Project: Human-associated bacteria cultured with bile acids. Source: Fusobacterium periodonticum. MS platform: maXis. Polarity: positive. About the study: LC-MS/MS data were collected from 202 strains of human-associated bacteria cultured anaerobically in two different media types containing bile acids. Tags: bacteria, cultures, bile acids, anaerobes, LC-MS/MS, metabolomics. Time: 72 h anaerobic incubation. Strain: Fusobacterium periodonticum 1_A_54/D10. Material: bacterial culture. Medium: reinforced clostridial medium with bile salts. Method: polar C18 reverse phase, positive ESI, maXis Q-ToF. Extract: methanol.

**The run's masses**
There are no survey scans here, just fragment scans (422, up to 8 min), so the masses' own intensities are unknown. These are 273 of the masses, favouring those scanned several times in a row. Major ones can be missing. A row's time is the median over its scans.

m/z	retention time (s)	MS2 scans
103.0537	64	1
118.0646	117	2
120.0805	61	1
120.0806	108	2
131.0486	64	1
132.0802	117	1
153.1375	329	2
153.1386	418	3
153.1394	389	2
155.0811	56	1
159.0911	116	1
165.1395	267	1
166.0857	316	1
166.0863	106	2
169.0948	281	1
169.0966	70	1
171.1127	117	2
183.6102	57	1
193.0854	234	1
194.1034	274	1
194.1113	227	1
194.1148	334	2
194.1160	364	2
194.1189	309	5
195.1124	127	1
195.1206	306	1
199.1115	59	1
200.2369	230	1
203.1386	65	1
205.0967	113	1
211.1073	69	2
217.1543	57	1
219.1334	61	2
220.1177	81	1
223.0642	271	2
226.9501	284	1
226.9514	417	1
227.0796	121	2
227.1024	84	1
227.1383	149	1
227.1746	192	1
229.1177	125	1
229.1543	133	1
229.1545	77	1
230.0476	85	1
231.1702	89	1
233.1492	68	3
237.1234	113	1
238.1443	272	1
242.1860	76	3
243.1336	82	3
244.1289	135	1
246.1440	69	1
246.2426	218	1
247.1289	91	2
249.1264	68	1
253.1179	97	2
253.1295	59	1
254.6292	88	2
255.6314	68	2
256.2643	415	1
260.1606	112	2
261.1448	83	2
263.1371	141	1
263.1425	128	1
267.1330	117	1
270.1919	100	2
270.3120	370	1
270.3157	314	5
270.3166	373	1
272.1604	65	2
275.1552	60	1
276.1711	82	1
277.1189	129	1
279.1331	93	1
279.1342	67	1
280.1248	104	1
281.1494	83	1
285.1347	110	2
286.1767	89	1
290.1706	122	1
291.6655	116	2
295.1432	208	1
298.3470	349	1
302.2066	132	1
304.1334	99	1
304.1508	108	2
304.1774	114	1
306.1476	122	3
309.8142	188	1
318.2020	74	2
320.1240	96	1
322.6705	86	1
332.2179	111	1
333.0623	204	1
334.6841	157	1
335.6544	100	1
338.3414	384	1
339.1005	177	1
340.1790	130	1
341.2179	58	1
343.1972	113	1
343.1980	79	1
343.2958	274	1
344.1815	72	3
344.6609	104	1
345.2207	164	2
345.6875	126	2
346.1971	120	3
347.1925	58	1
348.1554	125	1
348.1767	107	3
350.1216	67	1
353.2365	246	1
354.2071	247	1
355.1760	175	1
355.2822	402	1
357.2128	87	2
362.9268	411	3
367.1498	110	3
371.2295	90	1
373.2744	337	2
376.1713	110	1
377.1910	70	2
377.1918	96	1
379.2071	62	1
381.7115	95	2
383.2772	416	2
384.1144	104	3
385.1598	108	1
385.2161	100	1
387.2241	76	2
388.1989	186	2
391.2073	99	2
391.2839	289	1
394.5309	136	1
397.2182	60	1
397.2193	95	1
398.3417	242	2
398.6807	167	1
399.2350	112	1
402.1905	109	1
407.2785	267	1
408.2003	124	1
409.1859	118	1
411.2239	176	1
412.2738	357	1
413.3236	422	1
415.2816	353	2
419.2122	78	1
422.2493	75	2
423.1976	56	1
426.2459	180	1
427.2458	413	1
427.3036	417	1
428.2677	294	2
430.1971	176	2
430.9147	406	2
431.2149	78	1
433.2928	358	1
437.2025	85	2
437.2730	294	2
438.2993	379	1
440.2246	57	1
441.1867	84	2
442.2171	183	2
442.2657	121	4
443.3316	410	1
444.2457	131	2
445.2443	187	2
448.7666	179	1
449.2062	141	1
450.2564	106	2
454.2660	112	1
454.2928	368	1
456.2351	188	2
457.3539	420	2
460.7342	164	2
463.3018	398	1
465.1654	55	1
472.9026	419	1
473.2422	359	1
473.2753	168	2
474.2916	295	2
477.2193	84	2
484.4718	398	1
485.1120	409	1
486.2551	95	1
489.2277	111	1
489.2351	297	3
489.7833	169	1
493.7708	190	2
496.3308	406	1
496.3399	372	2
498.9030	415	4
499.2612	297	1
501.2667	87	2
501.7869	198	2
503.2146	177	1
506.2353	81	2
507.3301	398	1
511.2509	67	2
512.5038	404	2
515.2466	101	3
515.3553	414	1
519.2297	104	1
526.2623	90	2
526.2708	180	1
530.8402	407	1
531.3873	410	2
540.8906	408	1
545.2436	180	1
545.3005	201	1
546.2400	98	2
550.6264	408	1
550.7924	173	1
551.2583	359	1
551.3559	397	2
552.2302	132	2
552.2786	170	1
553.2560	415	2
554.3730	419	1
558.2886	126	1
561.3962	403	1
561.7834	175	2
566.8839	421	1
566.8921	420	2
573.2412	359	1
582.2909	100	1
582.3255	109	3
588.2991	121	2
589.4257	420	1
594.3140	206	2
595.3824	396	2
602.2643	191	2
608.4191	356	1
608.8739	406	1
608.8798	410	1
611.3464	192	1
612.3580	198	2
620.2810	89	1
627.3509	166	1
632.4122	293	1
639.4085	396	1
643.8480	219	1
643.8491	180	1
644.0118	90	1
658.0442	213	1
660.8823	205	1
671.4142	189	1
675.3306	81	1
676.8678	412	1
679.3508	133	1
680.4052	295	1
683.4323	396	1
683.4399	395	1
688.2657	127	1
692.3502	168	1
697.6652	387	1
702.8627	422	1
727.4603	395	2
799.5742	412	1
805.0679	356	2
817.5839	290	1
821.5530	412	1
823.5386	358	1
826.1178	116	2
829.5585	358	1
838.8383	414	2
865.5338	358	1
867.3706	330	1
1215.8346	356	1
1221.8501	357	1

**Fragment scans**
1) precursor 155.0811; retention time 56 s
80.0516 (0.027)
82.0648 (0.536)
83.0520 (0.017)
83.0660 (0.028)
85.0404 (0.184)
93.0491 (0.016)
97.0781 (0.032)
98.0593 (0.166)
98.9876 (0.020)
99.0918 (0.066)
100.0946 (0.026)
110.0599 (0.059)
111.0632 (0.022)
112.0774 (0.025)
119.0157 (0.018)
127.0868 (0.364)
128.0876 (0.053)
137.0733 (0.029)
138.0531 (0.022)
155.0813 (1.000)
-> Likely Cyclo-prolylglycine, O=C1NCC(=O)N2CCCC12 or a close isomer (C7H10N2O2, [M+H]+). Likely class: Carboxylic acids and derivatives.
Fragment ions: 82.0648 C5H8N+ (loss of C2H3NO2); 85.0404 C3H5N2O+ (loss of C4H6O); 98.0593 C5H8NO+ (loss of C2H3NO); 99.0918 C5H11N2+ (loss of C2O2); 110.0599 C6H8NO+ (loss of CH3NO); 127.0868 C6H11N2O+ (loss of CO); 155.0813 C7H11N2O2+ (precursor)

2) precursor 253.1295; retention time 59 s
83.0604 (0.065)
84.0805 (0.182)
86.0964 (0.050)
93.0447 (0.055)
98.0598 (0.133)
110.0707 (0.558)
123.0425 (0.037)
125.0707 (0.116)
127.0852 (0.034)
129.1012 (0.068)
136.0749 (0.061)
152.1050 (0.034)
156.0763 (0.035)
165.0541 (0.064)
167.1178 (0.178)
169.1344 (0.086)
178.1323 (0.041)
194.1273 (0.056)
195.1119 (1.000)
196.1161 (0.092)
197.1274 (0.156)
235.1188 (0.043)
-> [M+H]+ of C11H16N4O3; a weak lead is Pro-His, O=C(O)C(Cc1cnc[nH]1)NC(=O)C1CCCN1 or something close to it. Likely class: Carboxylic acids and derivatives.
Fragment ions: 83.0604 C4H7N2+; 84.0805 C5H10N+; 86.0964 C5H12N+; 93.0447 C5H5N2+; 98.0598 C5H8NO+; 110.0707 C5H8N3+; 125.0707 C6H9N2O+; 136.0749 C8H10NO+; 165.0541 C9H9O3+ (loss of C2H8N4); 167.1178 C9H15N2O+ (loss of C2H2N2O2); 169.1344 C9H17N2O+ (loss of C2N2O2); 195.1119 C10H15N2O2+ (loss of CH2N2O); 197.1274 C10H17N2O2+ (loss of CN2O); 235.1188 C11H15N4O2+ (loss of H2O)
Chance of each structure for C11H16N4O3 [M+H]+: Pro-His, O=C(O)C(Cc1cnc[nH]1)NC(=O)C1CCCN1, p=39%; Histidylproline, NC(Cc1c[nH]cn1)C(=O)N1CCCC1C(=O)O, p=6%; something else, p=55%

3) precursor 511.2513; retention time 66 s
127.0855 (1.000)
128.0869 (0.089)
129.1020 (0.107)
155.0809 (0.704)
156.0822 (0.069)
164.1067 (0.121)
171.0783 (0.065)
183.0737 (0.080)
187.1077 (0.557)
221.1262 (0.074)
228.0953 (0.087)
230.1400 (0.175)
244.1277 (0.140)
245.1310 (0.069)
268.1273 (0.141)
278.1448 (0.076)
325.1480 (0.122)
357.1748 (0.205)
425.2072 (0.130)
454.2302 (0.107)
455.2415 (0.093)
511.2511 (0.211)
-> [M+H]+ of C22H34N6O8; a weak lead is CC(NC(=O)C1CCCN1C(=O)CNC(=O)C1CC(O)CN1C(=O)C1CCCN1C(=O)CN)C(=O)O or something close to it.
Fragment ions: 129.1020 C6H13N2O+; 155.0809 C7H11N2O2+; 164.1067 C10H14NO+; 187.1077 C8H15N2O3+; 278.1448 C9H20N5O5+; 454.2302 C20H32N5O7+ (loss of C2H3NO); 511.2511 C22H35N6O8+ (precursor)

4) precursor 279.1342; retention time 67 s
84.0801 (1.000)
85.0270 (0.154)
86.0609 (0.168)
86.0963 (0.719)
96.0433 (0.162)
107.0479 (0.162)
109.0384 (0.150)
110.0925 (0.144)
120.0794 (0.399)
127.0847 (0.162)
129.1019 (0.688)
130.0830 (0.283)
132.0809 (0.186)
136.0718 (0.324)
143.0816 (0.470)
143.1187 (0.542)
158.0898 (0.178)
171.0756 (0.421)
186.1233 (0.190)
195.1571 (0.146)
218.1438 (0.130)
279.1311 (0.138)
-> Likely tyrosyl-proline, NC(Cc1ccc(O)cc1)C(=O)N1CCCC1C(=O)O or a close isomer (C14H18N2O4, [M+H]+). Likely class: Carboxylic acids and derivatives. A better scan would help confirm this.
Fragment ions: 84.0801 C5H10N+; 86.0609 C4H8NO+; 86.0963 C5H12N+; 129.1019 C6H13N2O+; 132.0809 C9H10N+; 143.0816 C6H11N2O2+; 143.1187 C7H15N2O+; 171.0756 C7H11N2O3+; 279.1311 C14H19N2O4+ (precursor)

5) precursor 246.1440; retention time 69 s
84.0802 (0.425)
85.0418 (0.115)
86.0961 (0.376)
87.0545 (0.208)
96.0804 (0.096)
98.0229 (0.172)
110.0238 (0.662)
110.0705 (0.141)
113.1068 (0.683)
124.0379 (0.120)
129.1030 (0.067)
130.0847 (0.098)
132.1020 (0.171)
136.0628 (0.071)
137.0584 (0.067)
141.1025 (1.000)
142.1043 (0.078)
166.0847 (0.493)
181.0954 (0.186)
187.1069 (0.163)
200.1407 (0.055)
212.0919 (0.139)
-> [M+H]+ of C10H19N3O4; a weak lead is Asn-Leu, CC(C)CC(NC(=O)C(N)CC(N)=O)C(=O)O or something close to it. Likely class: Carboxylic acids and derivatives.
Fragment ions: 84.0802 C5H10N+; 86.0961 C5H12N+; 87.0545 C3H7N2O+; 96.0804 C6H10N+; 98.0229 C4H4NO2+; 110.0238 C5H4NO2+; 110.0705 C5H8N3+; 113.1068 C6H13N2+; 129.1030 C6H13N2O+; 132.1020 C6H14NO2+; 141.1025 C7H13N2O+; 187.1069 C8H15N2O3+ (loss of C2H5NO)

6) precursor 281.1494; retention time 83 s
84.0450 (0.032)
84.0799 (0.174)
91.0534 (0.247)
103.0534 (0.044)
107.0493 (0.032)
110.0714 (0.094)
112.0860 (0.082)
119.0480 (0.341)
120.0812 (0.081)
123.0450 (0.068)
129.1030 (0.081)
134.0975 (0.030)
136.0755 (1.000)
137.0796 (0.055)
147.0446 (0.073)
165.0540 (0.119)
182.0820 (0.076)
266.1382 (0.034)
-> [M+H]+ of C14H20N2O4; a weak lead is Tyrosyl-Valine, CC(C)C(NC(=O)C(N)Cc1ccc(O)cc1)C(=O)O or something close to it. Likely class: Carboxylic acids and derivatives.
Fragment ions: 84.0799 C5H10N+; 91.0534 C7H7+; 103.0534 C8H7+; 120.0812 C8H10N+; 123.0450 C7H7O2+; 129.1030 C6H13N2O+; 136.0755 C8H10NO+; 147.0446 C9H7O2+; 165.0540 C9H9O3+; 182.0820 C9H12NO3+ (loss of C5H9NO)

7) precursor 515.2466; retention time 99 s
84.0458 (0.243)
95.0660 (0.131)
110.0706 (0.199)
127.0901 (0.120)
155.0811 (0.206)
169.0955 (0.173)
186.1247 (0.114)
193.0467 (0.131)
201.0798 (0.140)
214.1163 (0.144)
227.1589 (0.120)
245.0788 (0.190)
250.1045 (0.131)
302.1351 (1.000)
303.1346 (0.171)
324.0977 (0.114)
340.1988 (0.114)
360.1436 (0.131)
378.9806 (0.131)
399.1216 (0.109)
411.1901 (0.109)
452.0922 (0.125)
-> C21H35N6O9+; most likely C21H34N6O9 as [M+H]+. No structure assigned. A better scan would help confirm this.
Fragment ions: 110.0706 C5H8N3+; 155.0811 C7H11N2O2+; 169.0955 C6H11N5O+•; 193.0467 C6H5N6O2+; 214.1163 C7H14N6O2+•; 245.0788 C10H9N6O2+; 302.1351 C12H20N3O6+; 303.1346 C16H19N2O4+; 340.1988 C15H26N5O4+
Chance of each structure for C21H34N6O9 [M+H]+: CC(C)C(NC(=O)C(N)CC(N)=O)C(=O)N1CCCC1C(=O)NCC(=O)NC(CCC(=O)O)C(=O)O (in silico), p=11%; something else, p=89%

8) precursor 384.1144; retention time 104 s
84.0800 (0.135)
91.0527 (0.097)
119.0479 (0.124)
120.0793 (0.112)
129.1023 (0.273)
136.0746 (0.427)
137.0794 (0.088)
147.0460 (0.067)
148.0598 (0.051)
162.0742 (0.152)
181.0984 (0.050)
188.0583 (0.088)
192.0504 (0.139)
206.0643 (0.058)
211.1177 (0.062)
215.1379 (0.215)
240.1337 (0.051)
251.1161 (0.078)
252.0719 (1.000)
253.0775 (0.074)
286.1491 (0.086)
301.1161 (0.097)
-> [M+H]+ of C14H17N5O8, probably S-N6-succinyladenosine, O=C(O)CC(Nc1ncnc2c1ncn2C1OC(CO)C(O)C1O)C(=O)O. Likely class: Purine nucleosides.
Fragment ions: 84.0800 C5H10N+; 119.0479 C6H5N3+•; 129.1023 C6H13N2O+; 136.0746 C6H8N4+•; 148.0598 C5H10NO4+; 192.0504 C6H10NO6+; 211.1177 C9H15N4O2+; 240.1337 C11H18N3O3+
Chance of each structure for C14H17N5O8 [M+H]+: S-N6-succinyladenosine, O=C(O)CC(Nc1ncnc2c1ncn2C1OC(CO)C(O)C1O)C(=O)O, p=78%; something else, p=22%

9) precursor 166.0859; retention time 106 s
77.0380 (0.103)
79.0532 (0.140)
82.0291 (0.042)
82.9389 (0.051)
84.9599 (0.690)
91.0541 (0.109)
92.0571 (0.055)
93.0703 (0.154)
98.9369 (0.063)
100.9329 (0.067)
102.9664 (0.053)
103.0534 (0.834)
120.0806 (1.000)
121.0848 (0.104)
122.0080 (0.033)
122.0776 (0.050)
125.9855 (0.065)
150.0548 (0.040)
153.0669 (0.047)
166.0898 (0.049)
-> [M+H]+ of C9H11NO2, probably Phenylalanine, NC(Cc1ccccc1)C(=O)O.
Fragment ions: 77.0380 C6H5+ phenyl; 82.0291 C4H4NO+ (loss of C5H8O); 91.0541 C7H7+ benzyl/tropylium; 93.0703 C7H9+ from *Cc1ccccc1; 103.0534 C8H7+ (loss of CH5NO2); 120.0806 C8H10N+ phenylalanine immonium
Chance of each structure for C9H11NO2 [M+H]+: Phenylalanine, NC(Cc1ccccc1)C(=O)O, p=87%; something else, p=13%

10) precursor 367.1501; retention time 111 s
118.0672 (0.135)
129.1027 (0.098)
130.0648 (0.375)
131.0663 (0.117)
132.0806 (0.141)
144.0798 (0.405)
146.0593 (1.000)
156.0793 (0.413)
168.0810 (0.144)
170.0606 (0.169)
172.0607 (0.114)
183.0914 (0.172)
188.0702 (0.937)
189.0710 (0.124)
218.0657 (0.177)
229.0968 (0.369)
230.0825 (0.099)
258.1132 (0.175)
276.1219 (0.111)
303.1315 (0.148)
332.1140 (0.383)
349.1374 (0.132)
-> [M+H]+ of C17H22N2O7, probably 1-beta-D-Glucopyranosyl-L-tryptophan, NC(Cc1cn(C2OC(CO)C(O)C(O)C2O)c2ccccc12)C(=O)O. Likely class: Nucleoside and nucleotide analogues.
Fragment ions: 129.1027 C6H13N2O+; 130.0648 C9H8N+ indolylmethyl (quinolinium); 132.0806 C9H10N+; 144.0798 C10H10N+; 146.0593 C9H8NO+; 168.0810 C12H10N+; 170.0606 C11H8NO+; 172.0607 C7H10NO4+; 183.0914 C12H11N2+; 188.0702 C11H10NO2+; 218.0657 C8H12NO6+; 229.0968 C13H13N2O2+; 230.0825 C13H12NO3+; 258.1132 C15H16NO3+; 276.1219 C15H18NO4+ (loss of C2H5NO3); 303.1315 C13H21NO7+•; 332.1140 C17H18NO6+ (loss of H2O + NH3); 349.1374 C17H21N2O6+ (loss of H2O)
Chance of each structure for C17H22N2O7 [M+H]+: 1-beta-D-Glucopyranosyl-L-tryptophan, NC(Cc1cn(C2OC(CO)C(O)C(O)C2O)c2ccccc12)C(=O)O, p=70%; Tryptophan 2-C-mannoside, NC(Cc1c(C2OC(CO)C(O)C(O)C2O)[nH]c2ccccc12)C(=O)O, p=9%; something else, p=21%

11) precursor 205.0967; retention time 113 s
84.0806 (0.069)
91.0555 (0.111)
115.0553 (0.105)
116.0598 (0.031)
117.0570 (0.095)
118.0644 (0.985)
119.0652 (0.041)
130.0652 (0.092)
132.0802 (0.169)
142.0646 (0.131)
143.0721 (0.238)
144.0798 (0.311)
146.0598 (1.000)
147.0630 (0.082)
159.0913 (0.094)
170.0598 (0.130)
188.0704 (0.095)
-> Tryptophan, C11H12N2O2, [M+H]+, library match (level 2). SMILES NC(Cc1c[nH]c2ccccc12)C(=O)O.
Fragment ions: 118.0644 C8H8N+ from *c1c[nH]c2ccccc12; 130.0652 C9H8N+ indolylmethyl (quinolinium); 132.0802 C9H10N+ from *Cc1c[nH]c2ccccc12; 142.0646 C10H8N+ (loss of CH5NO2); 143.0721 C10H9N+•; 144.0798 C10H10N+ (loss of CH3NO2); 146.0598 C9H8NO+ (loss of C2H5NO); 159.0913 C10H11N2+ tryptophan immonium; 170.0598 C11H8NO+ (loss of H2O + NH3); 188.0704 C11H10NO2+ (loss of NH3)

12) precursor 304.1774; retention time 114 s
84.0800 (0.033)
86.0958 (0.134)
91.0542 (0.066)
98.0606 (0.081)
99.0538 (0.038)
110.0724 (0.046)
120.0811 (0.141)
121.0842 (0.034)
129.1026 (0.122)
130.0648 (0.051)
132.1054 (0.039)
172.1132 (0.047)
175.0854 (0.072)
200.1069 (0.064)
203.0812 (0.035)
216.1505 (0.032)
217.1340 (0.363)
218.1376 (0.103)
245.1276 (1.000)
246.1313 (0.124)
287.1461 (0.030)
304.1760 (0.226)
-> Likely N=C(N)NCCCC1NC(=O)C(Cc2ccccc2)NC1=O or a close isomer (C15H21N5O2, [M+H]+). Likely class: Carboxylic acids and derivatives.
Fragment ions: 86.0958 C5H12N+; 91.0542 C7H7+; 98.0606 C5H8NO+; 120.0811 C8H10N+; 129.1026 C6H13N2O+; 130.0648 C9H8N+; 200.1069 C13H14NO+; 217.1340 C13H17N2O+ (loss of C2H5N3O); 245.1276 C14H17N2O2+ (loss of CH5N3); 304.1760 C15H22N5O2+ (precursor)

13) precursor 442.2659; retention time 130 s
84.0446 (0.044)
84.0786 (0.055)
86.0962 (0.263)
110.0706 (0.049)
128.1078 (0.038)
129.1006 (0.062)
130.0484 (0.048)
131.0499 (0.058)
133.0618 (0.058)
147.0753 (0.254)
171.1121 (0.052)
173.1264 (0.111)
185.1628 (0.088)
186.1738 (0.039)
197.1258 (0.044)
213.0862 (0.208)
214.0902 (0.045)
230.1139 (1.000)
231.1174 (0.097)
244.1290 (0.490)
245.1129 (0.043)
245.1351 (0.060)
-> C20H36N5O6+; most likely C20H35N5O6 as [M+H]+. No structure assigned.
Fragment ions: 84.0446 C4H6NO+; 86.0962 C5H12N+; 110.0706 C5H8N3+; 131.0499 C9H7O+; 171.1121 C8H15N2O2+; 213.0862 C9H13N2O4+; 230.1139 C9H16N3O4+; 244.1290 C10H18N3O4+; 245.1129 C10H17N2O5+
Chance of each structure for C20H35N5O6 [M+H]+: CCC(C)C(N)C(=O)NC(C(=O)N1CCCC1C(=O)NC(CC(N)=O)C(=O)O)C(C)C (in silico), p=8%; CC(C)CC(N)C(=O)NC(C(=O)N1CCCC1C(=O)NC(CC(N)=O)C(=O)O)C(C)C (in silico), p=4%; something else, p=88%

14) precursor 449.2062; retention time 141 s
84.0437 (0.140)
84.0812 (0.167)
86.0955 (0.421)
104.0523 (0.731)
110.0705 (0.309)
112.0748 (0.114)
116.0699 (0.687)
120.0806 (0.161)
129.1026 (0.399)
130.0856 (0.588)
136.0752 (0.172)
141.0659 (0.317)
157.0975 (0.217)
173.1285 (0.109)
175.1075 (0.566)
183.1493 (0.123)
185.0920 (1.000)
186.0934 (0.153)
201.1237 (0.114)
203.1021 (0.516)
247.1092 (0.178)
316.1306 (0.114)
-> [M+H]+ of C18H32N4O7S; a weak lead is CSCCC(NC(=O)C(NC(=O)C(N)C(C)O)C(C)O)C(=O)N1CCCC1C(=O)O or something close to it. Likely class: Carboxylic acids and derivatives.
Fragment ions: 84.0437 C4H6NO+; 84.0812 C5H10N+; 86.0955 C5H12N+; 104.0523 C4H10NS+; 110.0705 C5H8N3+; 112.0748 C6H10NO+; 116.0699 C5H10NO2+; 120.0806 C8H10N+; 129.1026 C6H13N2O+; 130.0856 C6H12NO2+; 136.0752 C8H10NO+; 141.0659 C6H9N2O2+; 157.0975 C7H13N2O2+; 173.1285 C8H17N2O2+; 175.1075 C7H15N2O3+; 183.1493 C10H19N2O+; 185.0920 C8H13N2O3+; 201.1237 C9H17N2O3+; 203.1021 C8H15N2O4+; 316.1306 C16H18N3O4+

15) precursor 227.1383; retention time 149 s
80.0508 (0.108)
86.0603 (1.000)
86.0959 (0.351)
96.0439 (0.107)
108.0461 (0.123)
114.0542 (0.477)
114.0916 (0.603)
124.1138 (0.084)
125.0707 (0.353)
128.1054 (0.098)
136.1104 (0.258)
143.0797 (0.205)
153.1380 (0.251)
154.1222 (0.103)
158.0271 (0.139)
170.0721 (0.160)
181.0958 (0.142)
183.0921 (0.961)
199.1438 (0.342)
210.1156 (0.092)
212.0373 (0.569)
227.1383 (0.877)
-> Likely cyclo(L-Leu-L-4-Hyp), CC(C)CC1NC(=O)C2CC(O)CN2C1=O or a close isomer (C11H18N2O3, [M+H]+). Likely class: Carboxylic acids and derivatives.
Fragment ions: 86.0603 C4H8NO+; 86.0959 C5H12N+; 96.0439 C5H6NO+; 114.0542 C5H8NO2+; 114.0916 C6H12NO+; 125.0707 C6H9N2O+; 153.1380 C9H17N2+ (loss of C2H2O3); 154.1222 C9H16NO+ (loss of C2H3NO2); 199.1438 C10H19N2O2+ (loss of CO); 227.1383 C11H19N2O3+ (precursor)
Chance of each structure for C11H18N2O3 [M+H]+: cyclo(L-Leu-L-4-Hyp), CC(C)CC1NC(=O)C2CC(O)CN2C1=O, p=25%; CC(C)CC1NC(=O)C2C(O)CCN2C1=O, p=13%; CCC(C)C1NC(=O)C2CC(O)CN2C1=O, p=5%; something else, p=57%

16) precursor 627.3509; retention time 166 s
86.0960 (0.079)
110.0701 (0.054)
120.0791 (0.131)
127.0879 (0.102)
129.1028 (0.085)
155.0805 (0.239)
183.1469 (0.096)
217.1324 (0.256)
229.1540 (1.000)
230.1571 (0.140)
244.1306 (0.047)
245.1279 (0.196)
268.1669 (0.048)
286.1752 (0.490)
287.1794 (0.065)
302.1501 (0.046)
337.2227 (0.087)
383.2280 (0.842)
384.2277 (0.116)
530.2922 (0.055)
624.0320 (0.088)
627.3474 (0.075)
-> Likely Isoleucine, L-prolyl-phenylalanyl-prolylglycyl-prolyl-, CCC(C)C(NC(=O)C1CCCN1C(=O)CNC(=O)C1CCCN1C(=O)C(Cc1ccccc1)NC(=O)C1CCCN1)C(=O)O or a close isomer (C32H46N6O7, [M+H]+). Likely class: Polypeptides.
Fragment ions: 86.0960 C5H12N+; 129.1028 C6H13N2O+; 155.0805 C5H9N5O+•; 229.1540 C11H21N2O3+; 245.1279 C14H17N2O2+; 286.1752 C13H24N3O4+; 302.1501 C16H20N3O3+; 383.2280 C18H31N4O5+; 384.2277 C22H30N3O3+; 627.3474 C32H47N6O7+ (precursor)

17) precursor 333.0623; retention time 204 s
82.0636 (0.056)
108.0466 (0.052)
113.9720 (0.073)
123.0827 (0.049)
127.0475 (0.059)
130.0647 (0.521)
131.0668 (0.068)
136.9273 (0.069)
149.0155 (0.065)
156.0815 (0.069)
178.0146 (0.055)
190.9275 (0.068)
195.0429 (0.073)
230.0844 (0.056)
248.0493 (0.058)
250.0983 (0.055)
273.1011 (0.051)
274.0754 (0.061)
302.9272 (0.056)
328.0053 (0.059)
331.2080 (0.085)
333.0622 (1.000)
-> Likely Sulfadimethoxine, COc1cc(NS(=O)(=O)c2ccc(N)cc2)nc(OC)n1 or a close isomer (C12H14N4O4S, [M+Na]+). Likely class: Benzene and substituted derivatives. Another ion of the same compound would help confirm this.
Fragment ions: 82.0636 C3H9NNa+; 127.0475 C3H8N2NaO2+; 130.0647 C9H8N+; 156.0815 C11H10N+; 178.0146 C3H9NNaO4S+; 195.0429 C5H11N2O4S+; 248.0493 C11H10N3O2S+ (loss of CH4NNaO2); 333.0622 C12H14N4NaO4S+ (precursor)

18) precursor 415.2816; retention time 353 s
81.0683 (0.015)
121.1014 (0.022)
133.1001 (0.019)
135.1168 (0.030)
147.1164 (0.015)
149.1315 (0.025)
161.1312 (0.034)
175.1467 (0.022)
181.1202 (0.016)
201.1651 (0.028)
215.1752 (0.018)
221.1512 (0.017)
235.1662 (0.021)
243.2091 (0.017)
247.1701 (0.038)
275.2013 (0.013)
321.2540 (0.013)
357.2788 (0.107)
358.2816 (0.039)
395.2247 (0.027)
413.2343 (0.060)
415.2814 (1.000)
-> ChenoDeoxyCholic acid, CC(CCC(=O)O)C1CCC2C3C(O)CC4CC(O)CCC4(C)C3CCC12C or a close isomer (C24H40O4, [M+Na]+).
Fragment ions: 121.1014 C9H13+; 135.1168 C10H15+; 147.1164 C11H15+; 149.1315 C11H17+; 181.1202 C9H18NaO2+; 221.1512 C12H22NaO2+; 235.1662 C13H24NaO2+; 247.1701 C16H23O2+; 275.2013 C18H27O2+; 357.2788 C24H37O2+; 415.2814 C24H40NaO4+ (precursor)

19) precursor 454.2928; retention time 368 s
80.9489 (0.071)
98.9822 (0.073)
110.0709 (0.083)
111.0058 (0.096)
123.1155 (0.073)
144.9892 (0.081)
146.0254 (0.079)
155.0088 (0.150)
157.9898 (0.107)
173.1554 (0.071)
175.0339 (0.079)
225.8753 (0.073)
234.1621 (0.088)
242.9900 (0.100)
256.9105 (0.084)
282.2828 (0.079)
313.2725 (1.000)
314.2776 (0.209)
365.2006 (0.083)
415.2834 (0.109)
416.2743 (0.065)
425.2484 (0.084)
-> [M+H]+ of LPE 16:0, C21H44NO7P (rule-based lipid annotation).
Fragment ions: 144.9892 CH6O6P+; 313.2725 C19H37O3+; 415.2834 C19H44O7P+ (loss of C2HN)

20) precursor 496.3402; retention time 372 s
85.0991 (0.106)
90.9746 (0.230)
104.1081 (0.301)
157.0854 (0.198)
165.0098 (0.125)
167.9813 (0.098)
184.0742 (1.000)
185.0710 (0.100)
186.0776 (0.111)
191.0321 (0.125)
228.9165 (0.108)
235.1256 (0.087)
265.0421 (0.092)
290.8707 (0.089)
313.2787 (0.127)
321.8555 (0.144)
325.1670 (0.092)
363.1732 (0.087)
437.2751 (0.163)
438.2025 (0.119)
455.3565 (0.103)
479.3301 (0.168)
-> Lipid: LPC 16:0 (C24H50NO7P, [M+H]+). The spectrum gives chain length, not branching or attachment site.
Fragment ions: 157.0854 C8H13O3+; 184.0742 C5H15NO4P+; 191.0321 C3H12O7P+

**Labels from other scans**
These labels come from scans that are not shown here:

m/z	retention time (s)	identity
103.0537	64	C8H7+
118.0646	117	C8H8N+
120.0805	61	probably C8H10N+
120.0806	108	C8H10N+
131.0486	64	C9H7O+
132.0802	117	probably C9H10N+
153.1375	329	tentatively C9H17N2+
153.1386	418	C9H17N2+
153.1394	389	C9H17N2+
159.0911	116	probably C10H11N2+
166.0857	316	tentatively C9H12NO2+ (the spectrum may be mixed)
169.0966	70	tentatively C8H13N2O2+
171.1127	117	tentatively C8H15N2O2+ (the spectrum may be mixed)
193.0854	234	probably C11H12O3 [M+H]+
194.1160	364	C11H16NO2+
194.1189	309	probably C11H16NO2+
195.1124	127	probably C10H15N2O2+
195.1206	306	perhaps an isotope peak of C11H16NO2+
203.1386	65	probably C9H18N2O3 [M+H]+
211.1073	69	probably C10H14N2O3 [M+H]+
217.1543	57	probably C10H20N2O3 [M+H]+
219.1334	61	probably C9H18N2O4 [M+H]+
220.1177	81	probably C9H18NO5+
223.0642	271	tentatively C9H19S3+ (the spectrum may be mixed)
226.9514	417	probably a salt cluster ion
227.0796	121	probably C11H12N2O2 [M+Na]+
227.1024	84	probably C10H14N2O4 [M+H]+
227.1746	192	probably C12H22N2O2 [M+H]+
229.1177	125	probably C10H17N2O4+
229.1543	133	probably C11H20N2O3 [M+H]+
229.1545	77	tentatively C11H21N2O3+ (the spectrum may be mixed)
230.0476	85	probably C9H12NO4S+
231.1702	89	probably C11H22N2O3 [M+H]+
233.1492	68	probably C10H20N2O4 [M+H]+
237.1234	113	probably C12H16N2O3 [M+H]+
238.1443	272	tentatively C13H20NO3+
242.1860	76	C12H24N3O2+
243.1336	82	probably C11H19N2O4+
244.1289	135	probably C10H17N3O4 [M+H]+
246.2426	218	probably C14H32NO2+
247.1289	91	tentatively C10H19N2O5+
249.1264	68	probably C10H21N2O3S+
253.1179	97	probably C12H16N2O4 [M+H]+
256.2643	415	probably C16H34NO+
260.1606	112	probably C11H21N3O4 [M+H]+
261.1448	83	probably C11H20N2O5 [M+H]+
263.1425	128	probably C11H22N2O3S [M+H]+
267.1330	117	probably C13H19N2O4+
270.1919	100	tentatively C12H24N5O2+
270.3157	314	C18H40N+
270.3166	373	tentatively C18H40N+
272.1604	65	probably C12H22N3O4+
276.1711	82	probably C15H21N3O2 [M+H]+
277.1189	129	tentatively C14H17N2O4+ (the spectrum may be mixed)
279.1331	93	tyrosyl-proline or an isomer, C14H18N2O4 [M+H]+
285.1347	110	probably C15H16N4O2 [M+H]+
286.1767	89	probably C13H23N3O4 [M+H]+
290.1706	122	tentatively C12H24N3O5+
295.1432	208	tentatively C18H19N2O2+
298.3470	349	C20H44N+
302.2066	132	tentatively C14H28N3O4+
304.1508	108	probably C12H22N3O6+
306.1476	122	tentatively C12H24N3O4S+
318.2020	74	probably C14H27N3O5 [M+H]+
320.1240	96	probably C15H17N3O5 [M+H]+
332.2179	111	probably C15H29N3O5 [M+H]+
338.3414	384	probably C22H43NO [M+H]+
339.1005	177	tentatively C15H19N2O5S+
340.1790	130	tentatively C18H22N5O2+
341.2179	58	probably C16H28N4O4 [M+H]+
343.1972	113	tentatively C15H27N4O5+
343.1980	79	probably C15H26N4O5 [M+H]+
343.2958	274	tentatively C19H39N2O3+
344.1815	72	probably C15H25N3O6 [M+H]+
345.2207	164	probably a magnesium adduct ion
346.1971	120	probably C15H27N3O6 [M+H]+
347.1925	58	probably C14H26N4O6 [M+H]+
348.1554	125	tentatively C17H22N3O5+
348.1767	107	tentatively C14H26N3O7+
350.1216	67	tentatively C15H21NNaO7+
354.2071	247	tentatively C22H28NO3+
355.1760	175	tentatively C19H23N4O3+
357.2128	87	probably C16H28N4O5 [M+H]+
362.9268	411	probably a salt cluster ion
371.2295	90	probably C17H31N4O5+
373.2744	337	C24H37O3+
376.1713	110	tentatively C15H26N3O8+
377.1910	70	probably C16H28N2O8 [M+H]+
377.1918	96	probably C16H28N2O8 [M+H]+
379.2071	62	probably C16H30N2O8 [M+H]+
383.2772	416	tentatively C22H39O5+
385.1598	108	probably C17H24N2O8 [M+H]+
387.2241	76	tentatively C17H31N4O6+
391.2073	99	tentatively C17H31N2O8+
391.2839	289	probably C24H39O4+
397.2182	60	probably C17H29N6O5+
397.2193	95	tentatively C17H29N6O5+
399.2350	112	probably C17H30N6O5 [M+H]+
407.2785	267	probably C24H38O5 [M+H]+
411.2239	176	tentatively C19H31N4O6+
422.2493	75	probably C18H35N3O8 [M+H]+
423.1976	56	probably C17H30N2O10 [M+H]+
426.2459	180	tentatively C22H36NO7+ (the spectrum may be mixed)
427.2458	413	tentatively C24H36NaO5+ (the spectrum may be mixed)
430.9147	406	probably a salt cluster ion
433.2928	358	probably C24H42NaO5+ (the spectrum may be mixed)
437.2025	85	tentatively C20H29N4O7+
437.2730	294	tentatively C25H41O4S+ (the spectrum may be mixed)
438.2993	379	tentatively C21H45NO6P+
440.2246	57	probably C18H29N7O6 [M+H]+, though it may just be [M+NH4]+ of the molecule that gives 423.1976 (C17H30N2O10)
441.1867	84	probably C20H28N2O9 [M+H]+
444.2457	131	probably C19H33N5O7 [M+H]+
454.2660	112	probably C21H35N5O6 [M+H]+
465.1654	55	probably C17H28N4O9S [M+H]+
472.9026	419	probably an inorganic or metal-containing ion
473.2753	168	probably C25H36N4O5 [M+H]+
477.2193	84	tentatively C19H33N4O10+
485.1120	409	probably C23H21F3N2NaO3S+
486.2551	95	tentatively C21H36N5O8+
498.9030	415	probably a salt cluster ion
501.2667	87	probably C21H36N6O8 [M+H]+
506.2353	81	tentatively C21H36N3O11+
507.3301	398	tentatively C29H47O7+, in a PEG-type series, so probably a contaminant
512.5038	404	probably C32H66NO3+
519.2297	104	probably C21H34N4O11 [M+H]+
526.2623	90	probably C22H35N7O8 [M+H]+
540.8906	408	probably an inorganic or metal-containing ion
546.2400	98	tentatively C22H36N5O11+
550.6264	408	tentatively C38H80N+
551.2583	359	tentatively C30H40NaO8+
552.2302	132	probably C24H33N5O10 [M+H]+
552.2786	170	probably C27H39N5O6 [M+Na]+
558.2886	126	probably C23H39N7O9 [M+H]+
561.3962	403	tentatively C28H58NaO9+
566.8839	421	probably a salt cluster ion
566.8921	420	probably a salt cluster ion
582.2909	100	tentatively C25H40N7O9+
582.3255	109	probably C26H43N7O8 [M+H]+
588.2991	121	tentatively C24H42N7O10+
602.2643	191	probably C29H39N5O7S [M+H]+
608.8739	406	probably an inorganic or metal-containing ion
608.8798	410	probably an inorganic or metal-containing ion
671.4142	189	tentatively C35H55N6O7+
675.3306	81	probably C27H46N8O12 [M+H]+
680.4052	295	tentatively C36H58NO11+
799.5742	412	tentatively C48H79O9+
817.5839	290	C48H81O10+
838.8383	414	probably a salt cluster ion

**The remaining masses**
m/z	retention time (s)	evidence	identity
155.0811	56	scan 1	likely Cyclo-prolylglycine or an isomer, C7H10N2O2 [M+H]+
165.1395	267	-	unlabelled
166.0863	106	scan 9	likely Phenylalanine, C9H11NO2 [M+H]+
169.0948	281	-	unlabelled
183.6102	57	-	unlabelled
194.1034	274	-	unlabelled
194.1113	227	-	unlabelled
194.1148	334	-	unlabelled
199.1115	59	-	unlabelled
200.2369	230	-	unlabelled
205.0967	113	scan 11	putatively Tryptophan, C11H12N2O2 [M+H]+
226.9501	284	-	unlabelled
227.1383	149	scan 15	likely cyclo(L-Leu-L-4-Hyp) or an isomer, C11H18N2O3 [M+H]+
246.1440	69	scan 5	tentatively Asn-Leu or an isomer, C10H19N3O4 [M+H]+
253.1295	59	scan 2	tentatively Pro-His or an isomer, C11H16N4O3 [M+H]+
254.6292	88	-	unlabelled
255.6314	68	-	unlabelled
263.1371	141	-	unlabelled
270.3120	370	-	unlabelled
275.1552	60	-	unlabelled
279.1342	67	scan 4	likely tyrosyl-proline or an isomer, C14H18N2O4 [M+H]+
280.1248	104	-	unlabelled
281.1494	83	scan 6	tentatively Tyrosyl-Valine or an isomer, C14H20N2O4 [M+H]+
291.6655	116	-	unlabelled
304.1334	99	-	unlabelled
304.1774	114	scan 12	likely N=C(N)NCCCC1NC(=O)C(Cc2ccccc2)NC1=O or an isomer, C15H21N5O2 [M+H]+
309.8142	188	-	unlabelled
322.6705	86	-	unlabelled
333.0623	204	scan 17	likely Sulfadimethoxine or an isomer, C12H14N4O4S [M+Na]+, often an added standard
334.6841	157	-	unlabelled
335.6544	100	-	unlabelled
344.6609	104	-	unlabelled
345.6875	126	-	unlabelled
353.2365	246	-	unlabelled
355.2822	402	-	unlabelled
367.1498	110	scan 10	likely 1-beta-D-Glucopyranosyl-L-tryptophan, C17H22N2O7 [M+H]+
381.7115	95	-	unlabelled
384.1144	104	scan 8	likely S-N6-succinyladenosine, C14H17N5O8 [M+H]+
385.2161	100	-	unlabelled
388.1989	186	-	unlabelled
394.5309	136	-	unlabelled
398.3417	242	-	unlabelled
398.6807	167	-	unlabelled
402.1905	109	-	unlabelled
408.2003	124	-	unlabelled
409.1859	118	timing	probably [2M+H]+ of the molecule that gives 205.0967 (putatively Tryptophan)
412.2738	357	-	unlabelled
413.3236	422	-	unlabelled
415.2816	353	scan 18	ChenoDeoxyCholic acid or an isomer, C24H40O4 [M+Na]+
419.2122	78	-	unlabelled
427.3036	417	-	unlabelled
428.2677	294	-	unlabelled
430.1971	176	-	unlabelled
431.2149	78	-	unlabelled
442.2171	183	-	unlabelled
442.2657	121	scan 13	probably C20H35N5O6 [M+H]+
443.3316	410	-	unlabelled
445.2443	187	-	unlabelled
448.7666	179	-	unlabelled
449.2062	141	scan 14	tentatively CSCCC(NC(=O)C(NC(=O)C(N)C(C)O)C(C)O)C(=O)N1CCCC1C(=O)O or an isomer, C18H32N4O7S [M+H]+
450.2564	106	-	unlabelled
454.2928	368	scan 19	LPE 16:0, C21H44NO7P [M+H]+
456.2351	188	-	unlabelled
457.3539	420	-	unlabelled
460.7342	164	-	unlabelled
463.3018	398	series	likely a PEG-type polymer or detergent, in a series with steps of C2H4O
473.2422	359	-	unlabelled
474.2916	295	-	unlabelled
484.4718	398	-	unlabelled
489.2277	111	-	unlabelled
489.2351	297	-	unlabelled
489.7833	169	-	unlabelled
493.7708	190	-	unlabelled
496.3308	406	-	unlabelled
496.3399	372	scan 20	LPC 16:0, C24H50NO7P [M+H]+
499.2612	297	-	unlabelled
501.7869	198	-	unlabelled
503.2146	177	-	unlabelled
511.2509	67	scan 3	tentatively CC(NC(=O)C1CCCN1C(=O)CNC(=O)C1CC(O)CN1C(=O)C1CCCN1C(=O)CN)C(=O)O or an isomer, C22H34N6O8 [M+H]+
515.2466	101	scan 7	probably C21H34N6O9 [M+H]+
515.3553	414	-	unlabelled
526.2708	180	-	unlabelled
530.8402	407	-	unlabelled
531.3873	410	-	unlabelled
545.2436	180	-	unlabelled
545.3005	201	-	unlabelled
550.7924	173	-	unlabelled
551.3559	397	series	likely a PEG-type polymer or detergent, in a series with steps of C2H4O
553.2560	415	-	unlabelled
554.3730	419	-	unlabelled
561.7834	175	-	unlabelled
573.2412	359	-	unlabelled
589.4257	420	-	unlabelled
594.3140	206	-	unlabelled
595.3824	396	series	likely a PEG-type polymer or detergent, in a series with steps of C2H4O
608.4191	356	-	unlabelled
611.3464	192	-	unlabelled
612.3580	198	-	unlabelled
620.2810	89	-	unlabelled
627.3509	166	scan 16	likely Isoleucine, L-prolyl-phenylalanyl-prolylglycyl-prolyl- or an isomer, C32H46N6O7 [M+H]+
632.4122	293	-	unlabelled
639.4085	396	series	likely a PEG-type polymer or detergent, in a series with steps of C2H4O
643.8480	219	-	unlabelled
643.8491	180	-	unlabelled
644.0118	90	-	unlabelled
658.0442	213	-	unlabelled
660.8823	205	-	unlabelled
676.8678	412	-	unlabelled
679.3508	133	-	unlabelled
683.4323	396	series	likely a PEG-type polymer or detergent, in a series with steps of C2H4O
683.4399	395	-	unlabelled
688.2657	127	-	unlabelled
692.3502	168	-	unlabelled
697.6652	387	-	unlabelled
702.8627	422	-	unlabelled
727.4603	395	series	likely a PEG-type polymer or detergent, in a series with steps of C2H4O
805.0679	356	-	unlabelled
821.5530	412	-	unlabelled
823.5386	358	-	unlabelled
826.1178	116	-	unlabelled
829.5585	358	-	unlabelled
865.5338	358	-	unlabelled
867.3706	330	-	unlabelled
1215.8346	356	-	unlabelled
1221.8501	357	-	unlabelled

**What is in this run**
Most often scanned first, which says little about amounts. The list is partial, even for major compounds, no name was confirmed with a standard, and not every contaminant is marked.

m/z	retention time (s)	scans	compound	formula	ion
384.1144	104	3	likely S-N6-succinyladenosine	C14H17N5O8	[M+H]+
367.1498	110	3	likely 1-beta-D-Glucopyranosyl-L-tryptophan	C17H22N2O7	[M+H]+
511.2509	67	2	tentatively CC(NC(=O)C1CCCN1C(=O)CNC(=O)C1CC(O)CN1C(=O)C1CCCN1C(=O)CN)C(=O)O or an isomer	C22H34N6O8	[M+H]+
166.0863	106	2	likely Phenylalanine	C9H11NO2	[M+H]+
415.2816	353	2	ChenoDeoxyCholic acid or an isomer	C24H40O4	[M+Na]+
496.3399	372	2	LPC 16:0	C24H50NO7P	[M+H]+
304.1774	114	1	likely N=C(N)NCCCC1NC(=O)C(Cc2ccccc2)NC1=O or an isomer	C15H21N5O2	[M+H]+
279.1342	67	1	likely tyrosyl-proline or an isomer	C14H18N2O4	[M+H]+
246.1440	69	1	tentatively Asn-Leu or an isomer	C10H19N3O4	[M+H]+
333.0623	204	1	likely Sulfadimethoxine or an isomer, often an added standard	C12H14N4O4S	[M+Na]+
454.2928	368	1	LPE 16:0	C21H44NO7P	[M+H]+
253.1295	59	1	tentatively Pro-His or an isomer	C11H16N4O3	[M+H]+
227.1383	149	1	likely cyclo(L-Leu-L-4-Hyp) or an isomer	C11H18N2O3	[M+H]+
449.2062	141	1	tentatively CSCCC(NC(=O)C(NC(=O)C(N)C(C)O)C(C)O)C(=O)N1CCCC1C(=O)O or an isomer	C18H32N4O7S	[M+H]+
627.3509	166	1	likely Isoleucine, L-prolyl-phenylalanyl-prolylglycyl-prolyl- or an isomer	C32H46N6O7	[M+H]+
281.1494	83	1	tentatively Tyrosyl-Valine or an isomer	C14H20N2O4	[M+H]+
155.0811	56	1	likely Cyclo-prolylglycine or an isomer	C7H10N2O2	[M+H]+
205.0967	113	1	putatively Tryptophan	C11H12N2O2	[M+H]+